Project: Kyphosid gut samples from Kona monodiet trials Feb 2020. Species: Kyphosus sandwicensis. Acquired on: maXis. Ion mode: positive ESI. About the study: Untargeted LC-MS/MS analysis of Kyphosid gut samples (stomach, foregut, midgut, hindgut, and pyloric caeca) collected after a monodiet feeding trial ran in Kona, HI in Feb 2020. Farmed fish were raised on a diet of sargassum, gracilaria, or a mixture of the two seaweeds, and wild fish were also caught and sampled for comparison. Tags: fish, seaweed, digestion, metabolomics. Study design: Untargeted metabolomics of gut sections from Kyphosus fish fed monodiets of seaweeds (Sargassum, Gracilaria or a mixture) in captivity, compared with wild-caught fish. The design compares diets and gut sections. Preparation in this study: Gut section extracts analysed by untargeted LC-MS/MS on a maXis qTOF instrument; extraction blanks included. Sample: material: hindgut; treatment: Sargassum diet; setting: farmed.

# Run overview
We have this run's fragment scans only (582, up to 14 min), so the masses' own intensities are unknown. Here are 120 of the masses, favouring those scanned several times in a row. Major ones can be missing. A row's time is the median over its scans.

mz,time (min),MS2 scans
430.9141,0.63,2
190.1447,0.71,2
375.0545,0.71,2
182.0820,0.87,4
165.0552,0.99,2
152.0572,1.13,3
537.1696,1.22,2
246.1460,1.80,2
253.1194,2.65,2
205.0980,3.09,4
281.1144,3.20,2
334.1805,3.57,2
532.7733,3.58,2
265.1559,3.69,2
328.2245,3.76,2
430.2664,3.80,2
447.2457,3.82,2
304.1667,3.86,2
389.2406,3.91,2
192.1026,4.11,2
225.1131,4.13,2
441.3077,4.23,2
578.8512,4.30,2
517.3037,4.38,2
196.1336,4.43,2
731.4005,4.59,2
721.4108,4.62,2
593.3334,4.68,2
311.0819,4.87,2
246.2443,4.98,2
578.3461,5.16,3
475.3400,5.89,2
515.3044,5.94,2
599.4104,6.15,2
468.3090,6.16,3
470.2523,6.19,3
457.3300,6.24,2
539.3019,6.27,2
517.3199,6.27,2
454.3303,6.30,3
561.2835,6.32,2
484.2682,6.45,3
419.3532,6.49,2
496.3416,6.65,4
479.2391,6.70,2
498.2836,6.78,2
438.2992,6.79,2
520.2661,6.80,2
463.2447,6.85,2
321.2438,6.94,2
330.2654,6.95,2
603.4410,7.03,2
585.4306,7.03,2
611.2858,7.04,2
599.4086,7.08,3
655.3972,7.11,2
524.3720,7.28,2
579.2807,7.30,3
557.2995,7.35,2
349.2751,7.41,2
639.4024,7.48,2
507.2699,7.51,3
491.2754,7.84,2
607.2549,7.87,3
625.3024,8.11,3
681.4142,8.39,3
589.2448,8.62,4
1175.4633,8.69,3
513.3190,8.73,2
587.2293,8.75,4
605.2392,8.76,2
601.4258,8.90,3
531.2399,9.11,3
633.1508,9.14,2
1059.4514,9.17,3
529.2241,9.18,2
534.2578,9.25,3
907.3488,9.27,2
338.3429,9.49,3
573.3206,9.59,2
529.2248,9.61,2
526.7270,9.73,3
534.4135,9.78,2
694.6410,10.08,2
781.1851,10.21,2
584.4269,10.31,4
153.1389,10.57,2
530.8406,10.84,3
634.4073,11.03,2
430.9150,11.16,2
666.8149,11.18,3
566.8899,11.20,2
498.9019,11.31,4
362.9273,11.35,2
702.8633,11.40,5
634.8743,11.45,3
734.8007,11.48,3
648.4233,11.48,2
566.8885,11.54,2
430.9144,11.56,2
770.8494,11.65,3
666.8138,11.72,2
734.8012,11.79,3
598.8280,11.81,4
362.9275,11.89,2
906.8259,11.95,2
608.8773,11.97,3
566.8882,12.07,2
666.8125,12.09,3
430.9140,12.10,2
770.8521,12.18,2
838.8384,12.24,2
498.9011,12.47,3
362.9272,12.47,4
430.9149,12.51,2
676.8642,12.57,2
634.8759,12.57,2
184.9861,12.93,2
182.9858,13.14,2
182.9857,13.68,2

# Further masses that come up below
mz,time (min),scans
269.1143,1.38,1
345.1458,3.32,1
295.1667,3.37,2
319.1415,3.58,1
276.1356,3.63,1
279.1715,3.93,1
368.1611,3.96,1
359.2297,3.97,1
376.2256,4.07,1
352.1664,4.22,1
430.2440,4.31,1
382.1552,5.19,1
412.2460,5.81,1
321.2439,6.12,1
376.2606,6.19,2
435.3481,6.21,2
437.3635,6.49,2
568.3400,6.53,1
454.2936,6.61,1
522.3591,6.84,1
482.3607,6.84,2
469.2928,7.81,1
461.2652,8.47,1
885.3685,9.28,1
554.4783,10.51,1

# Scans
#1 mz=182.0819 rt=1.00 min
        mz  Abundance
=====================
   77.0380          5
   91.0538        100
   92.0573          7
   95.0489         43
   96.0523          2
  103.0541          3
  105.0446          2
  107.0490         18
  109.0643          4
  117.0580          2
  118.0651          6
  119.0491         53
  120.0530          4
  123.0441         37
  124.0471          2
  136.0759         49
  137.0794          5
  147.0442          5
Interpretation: Tyrosine, C9H11NO3, [M+H]+, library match (level 2). SMILES c1cc(O)ccc1CC(N)C(=O)O. Compound class: Organic acids and derivatives > Carboxylic acids and derivatives.
Peak formulas, by exact mass:
147.0442 C9H7O2+ (loss of H2O + NH3)
136.0759 C8H10NO+ tyrosine immonium
123.0441 C7H7O2+ (loss of C2H5NO)
119.0491 C8H7O+ (loss of CH5NO2)
118.0651 C8H8N+ (loss of CH2O2 + H2O)
109.0643 C7H9O+ (*Cc1ccc(O)cc1)
107.0490 C7H7O+ hydroxybenzyl
103.0541 C8H7+ (loss of CH5NO3)
95.0489 C6H7O+ (*c1ccc(O)cc1)
91.0538 C7H7+ benzyl/tropylium
77.0380 C6H5+ phenyl

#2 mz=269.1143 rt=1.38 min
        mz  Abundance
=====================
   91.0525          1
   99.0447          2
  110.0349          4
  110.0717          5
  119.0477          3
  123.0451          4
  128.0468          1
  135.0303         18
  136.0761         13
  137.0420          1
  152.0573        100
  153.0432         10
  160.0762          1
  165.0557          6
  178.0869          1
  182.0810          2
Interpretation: Tentatively Ser-Tyr, NC(CO)C(=O)NC(Cc1ccc(O)cc1)C(=O)O or a related isomer (C12H16N2O5, [M+H]+). Class: Carboxylic acids and derivatives. This scan alone may not settle the call.
Peak formulas, by exact mass:
152.0573 C7H8N2O2+•
136.0761 C8H10NO+

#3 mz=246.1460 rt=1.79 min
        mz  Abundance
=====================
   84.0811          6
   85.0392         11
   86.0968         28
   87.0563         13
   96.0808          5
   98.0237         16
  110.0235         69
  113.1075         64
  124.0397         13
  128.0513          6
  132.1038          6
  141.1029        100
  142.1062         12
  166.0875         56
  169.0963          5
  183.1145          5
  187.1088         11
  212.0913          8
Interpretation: Tentatively Asn-Leu, CC(C)CC(NC(=O)C(N)CC(N)=O)C(=O)O or a related isomer (C10H19N3O4, [M+H]+). Class: Carboxylic acids and derivatives.
Peak formulas, by exact mass:
169.0963 C8H13N2O2+ (loss of C2H7NO2)
141.1029 C7H13N2O+
124.0397 C6H6NO2+
113.1075 C6H13N2+
110.0235 C5H4NO2+
98.0237 C4H4NO2+
96.0808 C6H10N+
86.0968 C5H12N+
85.0392 C3H5N2O+
84.0811 C5H10N+

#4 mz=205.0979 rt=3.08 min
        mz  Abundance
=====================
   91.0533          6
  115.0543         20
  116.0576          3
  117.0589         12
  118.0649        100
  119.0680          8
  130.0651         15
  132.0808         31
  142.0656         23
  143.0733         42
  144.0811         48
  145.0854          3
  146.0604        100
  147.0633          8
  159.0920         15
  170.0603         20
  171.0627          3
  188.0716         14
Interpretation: Putatively Tryptophan (C11H12N2O2, [M+H]+): NC(Cc1c[nH]c2ccccc12)C(=O)O. Compound class: Organoheterocyclic compounds / Indoles and derivatives.
Peak formulas, by exact mass:
170.0603 C11H8NO+ (loss of H2O + NH3)
159.0920 C10H11N2+ tryptophan immonium
146.0604 C9H8NO+ (loss of C2H5NO)
144.0811 C10H10N+ (loss of CH3NO2)
143.0733 C10H9N+•
142.0656 C10H8N+ (loss of CH5NO2)
132.0808 C9H10N+ (*Cc1c[nH]c2ccccc12)
130.0651 C9H8N+ indolylmethyl (quinolinium)
118.0649 C8H8N+ (*c1c[nH]c2ccccc12)
115.0543 C9H7+ (loss of C2H6N2O2)
91.0533 C7H7+

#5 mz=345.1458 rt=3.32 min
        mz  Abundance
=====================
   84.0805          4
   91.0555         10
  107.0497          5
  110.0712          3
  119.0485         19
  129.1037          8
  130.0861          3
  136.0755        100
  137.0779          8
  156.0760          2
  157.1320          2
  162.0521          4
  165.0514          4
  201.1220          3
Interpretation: Formula C18H20N2O5, ion [M+H]+. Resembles Tyr-Tyr (NC(Cc1ccc(O)cc1)C(=O)NC(Cc1ccc(O)cc1)C(=O)O) but not peak for peak; possibly an isomer. Compound class: Organic acids and derivatives / Carboxylic acids and derivatives.
Peak formulas, by exact mass:
165.0514 C4H9N2O5+
136.0755 C8H10NO+
119.0485 C8H7O+
107.0497 C7H7O+
84.0805 C5H10N+

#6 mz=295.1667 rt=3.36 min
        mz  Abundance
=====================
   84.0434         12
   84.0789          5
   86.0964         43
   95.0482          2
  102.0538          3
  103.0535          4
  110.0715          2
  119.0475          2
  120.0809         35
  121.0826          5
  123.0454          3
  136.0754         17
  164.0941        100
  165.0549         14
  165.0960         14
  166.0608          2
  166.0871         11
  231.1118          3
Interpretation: [M+H]+ of C15H22N2O4; probably H-Leu-Tyr-OH, CC(C)CC(N)C(=O)NC(Cc1ccc(O)cc1)C(=O)O or a near isomer. Class: Carboxylic acids and derivatives.
Peak formulas, by exact mass:
166.0871 C9H12NO2+
165.0549 C9H9O3+
164.0941 C9H12N2O+•
136.0754 C8H10NO+
120.0809 C8H10N+
86.0964 C5H12N+
84.0434 C4H6NO+
Chance of each structure for C15H22N2O4 [M+H]+:
H-Leu-Tyr-OH, CC(C)CC(N)C(=O)NC(Cc1ccc(O)cc1)C(=O)O (15%)
Ile-Tyr, CCC(C)C(N)C(=O)NC(Cc1ccc(O)cc1)C(=O)O (8%)
2-(6-aminohexanoylamino)-3-(4-hydroxyphenyl)propanoic acid, NCCCCCC(=O)NC(Cc1ccc(O)cc1)C(=O)O (4%)
other (73%)

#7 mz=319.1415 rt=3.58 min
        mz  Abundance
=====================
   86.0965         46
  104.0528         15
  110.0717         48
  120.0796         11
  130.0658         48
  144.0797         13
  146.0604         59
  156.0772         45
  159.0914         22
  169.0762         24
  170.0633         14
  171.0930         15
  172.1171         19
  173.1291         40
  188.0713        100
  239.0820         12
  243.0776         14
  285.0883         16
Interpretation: Tentatively Asn-Trp, NC(=O)CC(N)C(=O)NC(Cc1c[nH]c2ccccc12)C(=O)O or a related isomer (C15H18N4O4, [M+H]+). Class: Carboxylic acids and derivatives. This scan alone may not settle the call.
Peak formulas, by exact mass:
239.0820 C14H11N2O2+
188.0713 C11H10NO2+
169.0762 C11H9N2+
159.0914 C10H11N2+
156.0772 C6H10N3O2+
146.0604 C9H8NO+
130.0658 C9H8N+
110.0717 C5H8N3+
86.0965 C5H12N+

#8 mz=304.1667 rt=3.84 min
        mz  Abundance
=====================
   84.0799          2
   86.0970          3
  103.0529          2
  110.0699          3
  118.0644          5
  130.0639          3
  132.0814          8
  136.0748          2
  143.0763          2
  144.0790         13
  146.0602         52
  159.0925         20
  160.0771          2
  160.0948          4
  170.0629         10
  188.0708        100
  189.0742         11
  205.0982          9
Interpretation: Tentatively tryptophylvaline, CC(C)C(NC(=O)C(N)Cc1c[nH]c2ccccc12)C(=O)O or a related isomer (C16H21N3O3, [M+H]+). Class: Carboxylic acids and derivatives. This scan alone may not settle the call.
Peak formulas, by exact mass:
188.0708 C11H10NO2+
159.0925 C10H11N2+
146.0602 C9H8NO+
132.0814 C9H10N+
118.0644 C8H8N+

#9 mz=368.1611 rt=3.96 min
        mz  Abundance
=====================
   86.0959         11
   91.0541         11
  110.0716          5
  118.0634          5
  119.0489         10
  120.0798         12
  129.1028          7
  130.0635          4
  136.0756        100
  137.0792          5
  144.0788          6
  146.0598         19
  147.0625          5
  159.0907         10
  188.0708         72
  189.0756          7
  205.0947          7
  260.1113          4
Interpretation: [M+H]+ of C20H21N3O4; probably YW dipeptide, NC(Cc1ccc(O)cc1)C(=O)NC(Cc1c[nH]c2ccccc12)C(=O)O or a near isomer. Class: Carboxylic acids and derivatives.
Peak formulas, by exact mass:
188.0708 C11H10NO2+
159.0907 C10H11N2+
146.0598 C9H8NO+
136.0756 C8H10NO+
129.1028 C6H13N2O+
120.0798 C8H10N+
119.0489 C8H7O+
110.0716 C5H8N3+
91.0541 C7H7+
86.0959 C5H12N+

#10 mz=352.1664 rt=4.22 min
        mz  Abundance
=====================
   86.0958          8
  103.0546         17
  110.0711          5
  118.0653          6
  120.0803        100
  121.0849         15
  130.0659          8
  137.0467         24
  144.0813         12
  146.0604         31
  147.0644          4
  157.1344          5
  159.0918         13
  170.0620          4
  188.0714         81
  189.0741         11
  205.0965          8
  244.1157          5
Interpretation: C20H21N3O3, [M+H]+: H-phe-trp-oh or an isomer (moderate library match). NC(Cc1ccccc1)C(=O)NC(Cc1c[nH]c2ccccc12)C(=O)O. Class: Organic acids and derivatives > Carboxylic acids and derivatives.
Peak formulas, by exact mass:
205.0965 C11H13N2O2+
188.0714 C11H10NO2+
159.0918 C10H11N2+
146.0604 C9H8NO+
144.0813 C10H10N+
130.0659 C9H8N+
120.0803 C8H10N+
118.0653 C8H8N+
110.0711 C5H8N3+
103.0546 C8H7+
86.0958 C5H12N+

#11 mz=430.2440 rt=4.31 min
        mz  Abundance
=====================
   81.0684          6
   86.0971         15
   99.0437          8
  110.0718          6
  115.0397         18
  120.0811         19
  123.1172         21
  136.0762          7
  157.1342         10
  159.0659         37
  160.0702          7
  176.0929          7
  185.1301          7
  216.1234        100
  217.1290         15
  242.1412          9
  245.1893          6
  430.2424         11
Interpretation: Likely COC(=O)CCC(=O)OCCN1C(C)(C)CC(OC(=O)CCC(=O)OC)CC1(C)C (C21H35NO8, [M+H]+).
Peak formulas, by exact mass:
430.2424 C21H36NO8+ (precursor)
245.1893 C17H25O+
216.1234 C10H18NO4+
159.0659 C7H11O4+ (*CCOC(=O)CCC(=O)OC)
136.0762 C8H10NO+
123.1172 C9H15+
120.0811 C8H10N+
115.0397 C5H7O3+ (*C(=O)CCC(=O)OC)
99.0437 C5H7O2+
86.0971 C5H12N+
Chance of each structure for C21H35NO8 [M+H]+:
COC(=O)CCC(=O)OCCN1C(C)(C)CC(OC(=O)CCC(=O)OC)CC1(C)C (75%)
other (25%)

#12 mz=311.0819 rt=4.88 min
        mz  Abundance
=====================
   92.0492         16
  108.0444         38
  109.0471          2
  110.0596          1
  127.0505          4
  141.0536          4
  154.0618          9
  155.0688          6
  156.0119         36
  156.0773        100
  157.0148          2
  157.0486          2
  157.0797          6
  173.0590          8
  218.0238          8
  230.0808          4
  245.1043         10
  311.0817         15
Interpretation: Likely Sulfadimethoxine, COc1cc(NS(=O)(=O)c2ccc(N)cc2)nc(OC)n1 (C12H14N4O4S, [M+H]+). Class: Benzene and substituted derivatives.
Peak formulas, by exact mass:
311.0817 C12H15N4O4S+ (precursor)
245.1043 C12H13N4O2+ (loss of H2O2S)
218.0238 C6H8N3O4S+ (*S(=O)(=O)Nc1cc(OC)nc(OC)n1)
156.0773 C6H10N3O2+ (*Nc1cc(OC)nc(OC)n1)
156.0119 C6H6NO2S+ (*S(=O)(=O)c1ccc(N)cc1)
154.0618 C6H8N3O2+ (*Nc1cc(OC)nc(OC)n1)
108.0444 C6H6NO+
92.0492 C6H6N+ (*c1ccc(N)cc1)
Chance of each structure for C12H14N4O4S [M+H]+:
Sulfadimethoxine, COc1cc(NS(=O)(=O)c2ccc(N)cc2)nc(OC)n1 (79%)
sulphamoprine, COc1cc(OC)nc(NS(=O)(=O)c2ccc(N)cc2)n1 (9%)
Sulfadoxine, COc1ncnc(NS(=O)(=O)c2ccc(N)cc2)c1OC (5%)
other (7%)

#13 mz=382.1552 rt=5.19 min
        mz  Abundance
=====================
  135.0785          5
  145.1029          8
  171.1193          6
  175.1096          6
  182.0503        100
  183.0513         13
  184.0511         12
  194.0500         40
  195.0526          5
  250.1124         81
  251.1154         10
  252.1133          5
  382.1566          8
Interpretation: Likely CSc1nc(NCC=C(C)C)c2ncn(C3OC(CO)C(O)C3O)c2n1 (C16H23N5O4S, [M+H]+). Class: Purine nucleosides.
Peak formulas, by exact mass:
382.1566 C16H24N5O4S+ (precursor)
250.1124 C11H16N5S+ (*n1cnc2c(NCC=C(C)C)nc(SC)nc21)
194.0500 C7H8N5S+
184.0511 C10H6N3O+
182.0503 C6H8N5S+
171.1193 C10H19S+
Chance of each structure for C16H23N5O4S [M+H]+:
CSc1nc(NCC=C(C)C)c2ncn(C3OC(CO)C(O)C3O)c2n1 (74%)
other (26%)

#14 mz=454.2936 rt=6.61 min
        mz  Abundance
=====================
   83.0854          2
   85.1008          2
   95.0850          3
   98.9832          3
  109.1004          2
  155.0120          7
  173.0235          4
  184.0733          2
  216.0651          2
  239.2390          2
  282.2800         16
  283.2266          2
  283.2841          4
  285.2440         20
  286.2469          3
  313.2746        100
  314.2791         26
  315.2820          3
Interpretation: lysophosphatidylethanolamine; LPE 16:0; C21H44NO7P; [M+H]+.
Peak formulas, by exact mass:
313.2746 C19H37O3+
285.2440 C20H31N+•
282.2800 C18H36NO+

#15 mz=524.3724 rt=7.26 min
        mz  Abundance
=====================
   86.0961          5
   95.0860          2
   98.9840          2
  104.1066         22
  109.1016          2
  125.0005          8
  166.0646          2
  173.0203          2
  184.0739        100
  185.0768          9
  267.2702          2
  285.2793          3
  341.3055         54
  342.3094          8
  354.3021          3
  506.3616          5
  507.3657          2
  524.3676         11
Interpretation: lysophosphatidylcholine; LPC 18:0; C26H54NO7P; [M+H]+.
Peak formulas, by exact mass:
524.3676 C26H55NO7P+ (precursor)
506.3616 C26H53NO6P+ (loss of H2O)
341.3055 C21H41O3+
184.0739 C5H15NO4P+
125.0005 C2H6O4P+
104.1066 C5H14NO+
86.0961 C5H12N+

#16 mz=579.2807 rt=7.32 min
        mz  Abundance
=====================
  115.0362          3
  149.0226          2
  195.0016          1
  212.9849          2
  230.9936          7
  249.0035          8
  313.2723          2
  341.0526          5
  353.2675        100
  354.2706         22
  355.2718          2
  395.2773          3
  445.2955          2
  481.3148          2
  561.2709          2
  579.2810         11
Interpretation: Likely the lipid SQMG 16:0 (C25H48O11S, [M+Na]+).
Peak formulas, by exact mass:
579.2810 C25H48NaO11S+ (precursor)
230.9936 C6H8NaO6S+

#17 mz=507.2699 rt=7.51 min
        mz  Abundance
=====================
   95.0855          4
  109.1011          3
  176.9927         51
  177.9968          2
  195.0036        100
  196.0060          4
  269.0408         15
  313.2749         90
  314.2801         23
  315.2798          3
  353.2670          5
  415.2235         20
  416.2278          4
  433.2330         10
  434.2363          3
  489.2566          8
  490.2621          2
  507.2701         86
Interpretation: [M+Na]+ of LPG 16:0, C22H45O9P.
Peak formulas, by exact mass:
507.2701 C22H45NaO9P+ (precursor)
489.2566 C22H43NaO8P+ (loss of H2O)
313.2749 C19H37O3+
195.0036 C3H9NaO6P+
176.9927 C3H7NaO5P+

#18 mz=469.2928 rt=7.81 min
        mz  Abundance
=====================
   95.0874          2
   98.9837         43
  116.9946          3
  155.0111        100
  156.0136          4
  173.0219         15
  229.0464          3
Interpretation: A weak lead: LPG O-16:1, C22H45O8P, [M+H]+.
Peak formulas, by exact mass:
173.0219 C3H10O6P+
155.0111 C3H8O5P+
98.9837 H4O4P+

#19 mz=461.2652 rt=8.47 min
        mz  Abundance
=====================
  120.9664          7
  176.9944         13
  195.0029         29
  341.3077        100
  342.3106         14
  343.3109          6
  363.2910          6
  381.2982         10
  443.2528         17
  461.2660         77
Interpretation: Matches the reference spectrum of LPA 18:0: C21H43O7P, ion [M+Na]+. Belongs to lysophosphatidic acid.
Peak formulas, by exact mass:
461.2660 C21H43NaO7P+ (precursor)
443.2528 C21H41NaO6P+ (loss of H2O)
381.2982 C21H42NaO4+ (loss of HPO3)
195.0029 C3H9NaO6P+

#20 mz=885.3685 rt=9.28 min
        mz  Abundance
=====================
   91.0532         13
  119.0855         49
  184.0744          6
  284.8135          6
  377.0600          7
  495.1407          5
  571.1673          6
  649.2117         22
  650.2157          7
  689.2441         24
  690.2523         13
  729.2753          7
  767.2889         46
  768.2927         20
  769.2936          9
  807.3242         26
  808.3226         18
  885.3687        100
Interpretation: [M+H]+ of C53H58O8P2; best candidate, uncertain: CC(C)(c1ccccc1)c1ccc(OP2(=O)OCC3(CO2)COP(=O)(Oc2ccc(C(C)(C)c4ccccc4)cc2C(C)(C)c2ccccc2)OC3)c(C(C)(C)c2ccccc2)c1.
Peak formulas, by exact mass:
885.3687 C53H59O8P2+ (precursor)
807.3242 C47H53O8P2+ (loss of C6H6)
729.2753 C41H47O8P2+
571.1673 C36H28O5P+
119.0855 C9H11+
Chance of each structure for C53H58O8P2 [M+H]+:
CC(C)(c1ccccc1)c1ccc(OP2(=O)OCC3(CO2)COP(=O)(Oc2ccc(C(C)(C)c4ccccc4)cc2C(C)(C)c2ccccc2)OC3)c(C(C)(C)c2ccccc2)c1 (54%)
other (46%)

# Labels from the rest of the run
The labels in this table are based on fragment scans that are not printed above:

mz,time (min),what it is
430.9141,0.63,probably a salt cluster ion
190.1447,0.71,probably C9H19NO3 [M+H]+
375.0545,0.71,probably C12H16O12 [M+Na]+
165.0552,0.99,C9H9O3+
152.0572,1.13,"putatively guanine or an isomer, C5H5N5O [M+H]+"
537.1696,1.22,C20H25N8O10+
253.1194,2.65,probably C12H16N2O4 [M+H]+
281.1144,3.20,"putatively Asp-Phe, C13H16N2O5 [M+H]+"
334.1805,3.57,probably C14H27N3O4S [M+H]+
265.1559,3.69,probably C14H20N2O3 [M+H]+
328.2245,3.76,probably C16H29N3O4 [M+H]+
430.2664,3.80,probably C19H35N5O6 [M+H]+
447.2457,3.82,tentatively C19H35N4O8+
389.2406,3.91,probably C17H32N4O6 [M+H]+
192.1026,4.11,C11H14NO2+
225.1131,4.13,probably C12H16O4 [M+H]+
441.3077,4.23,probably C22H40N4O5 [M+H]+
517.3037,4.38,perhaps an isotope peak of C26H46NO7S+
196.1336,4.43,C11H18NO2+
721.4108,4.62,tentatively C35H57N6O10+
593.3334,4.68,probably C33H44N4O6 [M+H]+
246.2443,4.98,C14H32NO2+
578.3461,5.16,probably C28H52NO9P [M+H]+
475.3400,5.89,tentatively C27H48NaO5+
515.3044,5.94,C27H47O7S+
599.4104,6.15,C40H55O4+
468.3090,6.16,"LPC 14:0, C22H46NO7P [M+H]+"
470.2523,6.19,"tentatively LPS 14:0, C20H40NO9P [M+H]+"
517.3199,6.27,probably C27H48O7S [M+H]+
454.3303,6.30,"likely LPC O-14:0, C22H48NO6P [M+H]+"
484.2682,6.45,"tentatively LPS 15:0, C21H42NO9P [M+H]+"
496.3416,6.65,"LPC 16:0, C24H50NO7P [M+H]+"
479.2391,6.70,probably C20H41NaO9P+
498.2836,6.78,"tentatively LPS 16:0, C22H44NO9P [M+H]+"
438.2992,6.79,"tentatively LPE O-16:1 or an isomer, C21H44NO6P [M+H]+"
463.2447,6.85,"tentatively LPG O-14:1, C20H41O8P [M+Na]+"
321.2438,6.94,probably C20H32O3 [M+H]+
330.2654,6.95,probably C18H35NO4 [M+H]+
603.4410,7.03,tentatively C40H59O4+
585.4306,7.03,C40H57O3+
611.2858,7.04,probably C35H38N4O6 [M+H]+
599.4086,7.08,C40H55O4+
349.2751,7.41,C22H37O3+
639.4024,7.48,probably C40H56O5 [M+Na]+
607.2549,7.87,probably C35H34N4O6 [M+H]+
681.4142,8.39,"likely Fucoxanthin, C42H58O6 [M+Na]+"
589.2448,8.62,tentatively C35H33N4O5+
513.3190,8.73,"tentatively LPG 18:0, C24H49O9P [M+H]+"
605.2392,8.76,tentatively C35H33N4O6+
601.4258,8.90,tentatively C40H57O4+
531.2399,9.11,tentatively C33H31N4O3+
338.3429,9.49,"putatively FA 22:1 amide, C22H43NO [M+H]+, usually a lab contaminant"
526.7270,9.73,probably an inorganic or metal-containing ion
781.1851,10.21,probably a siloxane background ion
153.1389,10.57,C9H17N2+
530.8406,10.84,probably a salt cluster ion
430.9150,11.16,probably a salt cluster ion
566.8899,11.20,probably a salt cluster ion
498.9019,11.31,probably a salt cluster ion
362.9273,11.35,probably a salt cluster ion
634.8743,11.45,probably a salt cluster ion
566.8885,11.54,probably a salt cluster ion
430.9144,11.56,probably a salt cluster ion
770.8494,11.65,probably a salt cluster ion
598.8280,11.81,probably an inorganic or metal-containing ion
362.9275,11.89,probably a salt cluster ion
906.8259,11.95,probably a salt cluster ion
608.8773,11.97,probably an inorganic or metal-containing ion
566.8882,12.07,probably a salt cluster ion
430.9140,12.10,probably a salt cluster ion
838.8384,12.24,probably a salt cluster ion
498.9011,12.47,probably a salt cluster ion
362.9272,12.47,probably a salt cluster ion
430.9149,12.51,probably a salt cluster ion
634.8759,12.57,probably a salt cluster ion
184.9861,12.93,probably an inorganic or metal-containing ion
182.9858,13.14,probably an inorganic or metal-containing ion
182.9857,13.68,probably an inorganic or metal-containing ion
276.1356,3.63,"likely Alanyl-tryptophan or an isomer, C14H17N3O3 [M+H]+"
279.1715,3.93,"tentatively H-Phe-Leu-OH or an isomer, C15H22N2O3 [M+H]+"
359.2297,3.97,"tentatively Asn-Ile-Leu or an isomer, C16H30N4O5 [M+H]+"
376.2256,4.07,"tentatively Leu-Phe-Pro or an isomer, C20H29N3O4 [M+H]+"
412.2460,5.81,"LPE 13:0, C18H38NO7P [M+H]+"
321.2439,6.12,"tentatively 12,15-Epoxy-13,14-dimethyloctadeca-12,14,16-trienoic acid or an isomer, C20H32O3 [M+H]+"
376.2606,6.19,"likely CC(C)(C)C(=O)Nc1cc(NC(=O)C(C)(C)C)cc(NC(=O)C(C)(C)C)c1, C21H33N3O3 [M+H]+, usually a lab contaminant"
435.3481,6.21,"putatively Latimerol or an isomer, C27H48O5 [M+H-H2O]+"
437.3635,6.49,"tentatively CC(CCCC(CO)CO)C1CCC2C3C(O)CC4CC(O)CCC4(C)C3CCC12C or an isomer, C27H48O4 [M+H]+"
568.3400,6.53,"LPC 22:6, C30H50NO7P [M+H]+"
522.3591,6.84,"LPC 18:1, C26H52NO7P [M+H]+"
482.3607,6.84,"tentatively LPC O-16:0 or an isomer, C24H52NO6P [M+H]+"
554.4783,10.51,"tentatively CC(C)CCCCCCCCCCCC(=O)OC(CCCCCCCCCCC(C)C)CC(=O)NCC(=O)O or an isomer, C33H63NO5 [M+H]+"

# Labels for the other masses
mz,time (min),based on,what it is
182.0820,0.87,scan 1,"putatively Tyrosine, C9H11NO3 [M+H]+"
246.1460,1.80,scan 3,"tentatively Asn-Leu or an isomer, C10H19N3O4 [M+H]+"
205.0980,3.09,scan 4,"putatively Tryptophan, C11H12N2O2 [M+H]+"
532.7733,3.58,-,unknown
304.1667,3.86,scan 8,"tentatively tryptophylvaline or an isomer, C16H21N3O3 [M+H]+"
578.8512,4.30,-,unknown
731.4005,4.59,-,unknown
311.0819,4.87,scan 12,"likely Sulfadimethoxine, C12H14N4O4S [M+H]+, often an added standard"
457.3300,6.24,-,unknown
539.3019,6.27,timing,probably [M+Na]+ of the molecule that gives 517.3199 (C27H48O7S)
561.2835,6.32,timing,probably [M+2Na-H]+ of the molecule that gives 517.3199 (C27H48O7S)
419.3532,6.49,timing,probably [M+H-H2O]+ of the molecule that gives 437.3635 (C27H48O4)
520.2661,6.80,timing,probably [M+Na]+ of the molecule that gives 498.2836 (tentatively LPS 16:0)
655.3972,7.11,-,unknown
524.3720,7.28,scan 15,"LPC 18:0, C26H54NO7P [M+H]+"
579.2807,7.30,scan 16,"likely SQMG 16:0, C25H48O11S [M+Na]+"
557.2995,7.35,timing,probably [M+H]+ of the molecule that gives 579.2807 (likely SQMG 16:0)
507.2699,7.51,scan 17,"LPG 16:0, C22H45O9P [M+Na]+"
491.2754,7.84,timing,probably [M+Na]+ of the molecule that gives 469.2928 (tentatively LPG O-16:1)
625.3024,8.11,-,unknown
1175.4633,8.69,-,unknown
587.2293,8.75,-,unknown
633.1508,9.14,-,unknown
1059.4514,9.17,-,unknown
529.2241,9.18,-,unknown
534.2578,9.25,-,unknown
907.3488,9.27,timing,"probably [M+Na]+ of the molecule that gives 885.3685 (C53H58O8P2), usually a lab contaminant"
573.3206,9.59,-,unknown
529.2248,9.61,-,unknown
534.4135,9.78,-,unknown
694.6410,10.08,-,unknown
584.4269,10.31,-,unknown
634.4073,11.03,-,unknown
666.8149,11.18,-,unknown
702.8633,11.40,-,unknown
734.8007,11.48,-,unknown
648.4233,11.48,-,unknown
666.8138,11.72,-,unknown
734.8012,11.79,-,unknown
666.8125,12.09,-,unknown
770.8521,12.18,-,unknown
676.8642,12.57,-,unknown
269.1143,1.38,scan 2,"tentatively Ser-Tyr or an isomer, C12H16N2O5 [M+H]+"
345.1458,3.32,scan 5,"tentatively Tyr-Tyr or an isomer, C18H20N2O5 [M+H]+"
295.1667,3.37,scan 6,"likely H-Leu-Tyr-OH or an isomer, C15H22N2O4 [M+H]+"
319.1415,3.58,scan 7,"tentatively Asn-Trp or an isomer, C15H18N4O4 [M+H]+"
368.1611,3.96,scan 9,"likely YW dipeptide or an isomer, C20H21N3O4 [M+H]+"
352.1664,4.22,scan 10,"tentatively H-phe-trp-oh or an isomer, C20H21N3O3 [M+H]+"
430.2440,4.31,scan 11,"likely COC(=O)CCC(=O)OCCN1C(C)(C)CC(OC(=O)CCC(=O)OC)CC1(C)C, C21H35NO8 [M+H]+, usually a lab contaminant"
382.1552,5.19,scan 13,"likely CSc1nc(NCC=C(C)C)c2ncn(C3OC(CO)C(O)C3O)c2n1, C16H23N5O4S [M+H]+"
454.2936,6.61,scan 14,"LPE 16:0, C21H44NO7P [M+H]+"
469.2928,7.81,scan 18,"tentatively LPG O-16:1, C22H45O8P [M+H]+"
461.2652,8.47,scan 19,"putatively LPA 18:0, C21H43O7P [M+Na]+"
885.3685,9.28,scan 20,"tentatively CC(C)(c1ccccc1)c1ccc(OP2(=O)OCC3(CO2)COP(=O)(Oc2ccc(C(C)(C)c4ccccc4)cc2C(C)(C)c2ccccc2)OC3)c(C(C)(C)c2ccccc2)c1, C53H58O8P2 [M+H]+, usually a lab contaminant"

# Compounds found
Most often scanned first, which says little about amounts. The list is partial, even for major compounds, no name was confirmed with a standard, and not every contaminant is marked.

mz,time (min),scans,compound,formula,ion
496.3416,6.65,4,LPC 16:0,C24H50NO7P,[M+H]+
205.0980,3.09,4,putatively Tryptophan,C11H12N2O2,[M+H]+
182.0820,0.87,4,putatively Tyrosine,C9H11NO3,[M+H]+
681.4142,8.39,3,likely Fucoxanthin,C42H58O6,[M+Na]+
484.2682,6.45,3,tentatively LPS 15:0,C21H42NO9P,[M+H]+
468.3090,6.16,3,LPC 14:0,C22H46NO7P,[M+H]+
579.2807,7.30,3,likely SQMG 16:0,C25H48O11S,[M+Na]+
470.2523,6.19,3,tentatively LPS 14:0,C20H40NO9P,[M+H]+
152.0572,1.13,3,putatively guanine or an isomer,C5H5N5O,[M+H]+
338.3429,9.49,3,"putatively FA 22:1 amide, usually a lab contaminant",C22H43NO,[M+H]+
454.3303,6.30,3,likely LPC O-14:0,C22H48NO6P,[M+H]+
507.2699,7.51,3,LPG 16:0,C22H45O9P,[M+Na]+
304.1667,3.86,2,tentatively tryptophylvaline or an isomer,C16H21N3O3,[M+H]+
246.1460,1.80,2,tentatively Asn-Leu or an isomer,C10H19N3O4,[M+H]+
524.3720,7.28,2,LPC 18:0,C26H54NO7P,[M+H]+
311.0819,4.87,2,"likely Sulfadimethoxine, often an added standard",C12H14N4O4S,[M+H]+
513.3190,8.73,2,tentatively LPG 18:0,C24H49O9P,[M+H]+
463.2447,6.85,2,tentatively LPG O-14:1,C20H41O8P,[M+Na]+
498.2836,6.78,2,tentatively LPS 16:0,C22H44NO9P,[M+H]+
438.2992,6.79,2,tentatively LPE O-16:1 or an isomer,C21H44NO6P,[M+H]+
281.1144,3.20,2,putatively Asp-Phe,C13H16N2O5,[M+H]+
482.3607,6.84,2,tentatively LPC O-16:0 or an isomer,C24H52NO6P,[M+H]+
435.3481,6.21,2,putatively Latimerol or an isomer,C27H48O5,[M+H-H2O]+
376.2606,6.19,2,"likely CC(C)(C)C(=O)Nc1cc(NC(=O)C(C)(C)C)cc(NC(=O)C(C)(C)C)c1, usually a lab contaminant",C21H33N3O3,[M+H]+
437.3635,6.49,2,tentatively CC(CCCC(CO)CO)C1CCC2C3C(O)CC4CC(O)CCC4(C)C3CCC12C or an isomer,C27H48O4,[M+H]+
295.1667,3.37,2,likely H-Leu-Tyr-OH or an isomer,C15H22N2O4,[M+H]+
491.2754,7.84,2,tentatively LPG O-16:1,C22H45O8P,probably [M+Na]+
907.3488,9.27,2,"tentatively CC(C)(c1ccccc1)c1ccc(OP2(=O)OCC3(CO2)COP(=O)(Oc2ccc(C(C)(C)c4ccccc4)cc2C(C)(C)c2ccccc2)OC3)c(C(C)(C)c2ccccc2)c1, usually a lab contaminant",C53H58O8P2,probably [M+Na]+
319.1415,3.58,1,tentatively Asn-Trp or an isomer,C15H18N4O4,[M+H]+
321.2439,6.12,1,"tentatively 12,15-Epoxy-13,14-dimethyloctadeca-12,14,16-trienoic acid or an isomer",C20H32O3,[M+H]+
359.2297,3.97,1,tentatively Asn-Ile-Leu or an isomer,C16H30N4O5,[M+H]+
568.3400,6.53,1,LPC 22:6,C30H50NO7P,[M+H]+
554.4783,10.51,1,tentatively CC(C)CCCCCCCCCCCC(=O)OC(CCCCCCCCCCC(C)C)CC(=O)NCC(=O)O or an isomer,C33H63NO5,[M+H]+
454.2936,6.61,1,LPE 16:0,C21H44NO7P,[M+H]+
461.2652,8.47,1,putatively LPA 18:0,C21H43O7P,[M+Na]+
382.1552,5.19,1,likely CSc1nc(NCC=C(C)C)c2ncn(C3OC(CO)C(O)C3O)c2n1,C16H23N5O4S,[M+H]+
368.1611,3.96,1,likely YW dipeptide or an isomer,C20H21N3O4,[M+H]+
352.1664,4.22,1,tentatively H-phe-trp-oh or an isomer,C20H21N3O3,[M+H]+
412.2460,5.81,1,LPE 13:0,C18H38NO7P,[M+H]+
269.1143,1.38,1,tentatively Ser-Tyr or an isomer,C12H16N2O5,[M+H]+
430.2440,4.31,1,"likely COC(=O)CCC(=O)OCCN1C(C)(C)CC(OC(=O)CCC(=O)OC)CC1(C)C, usually a lab contaminant",C21H35NO8,[M+H]+
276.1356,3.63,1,likely Alanyl-tryptophan or an isomer,C14H17N3O3,[M+H]+
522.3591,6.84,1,LPC 18:1,C26H52NO7P,[M+H]+
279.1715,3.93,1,tentatively H-Phe-Leu-OH or an isomer,C15H22N2O3,[M+H]+
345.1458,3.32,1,tentatively Tyr-Tyr or an isomer,C18H20N2O5,[M+H]+
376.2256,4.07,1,tentatively Leu-Phe-Pro or an isomer,C20H29N3O4,[M+H]+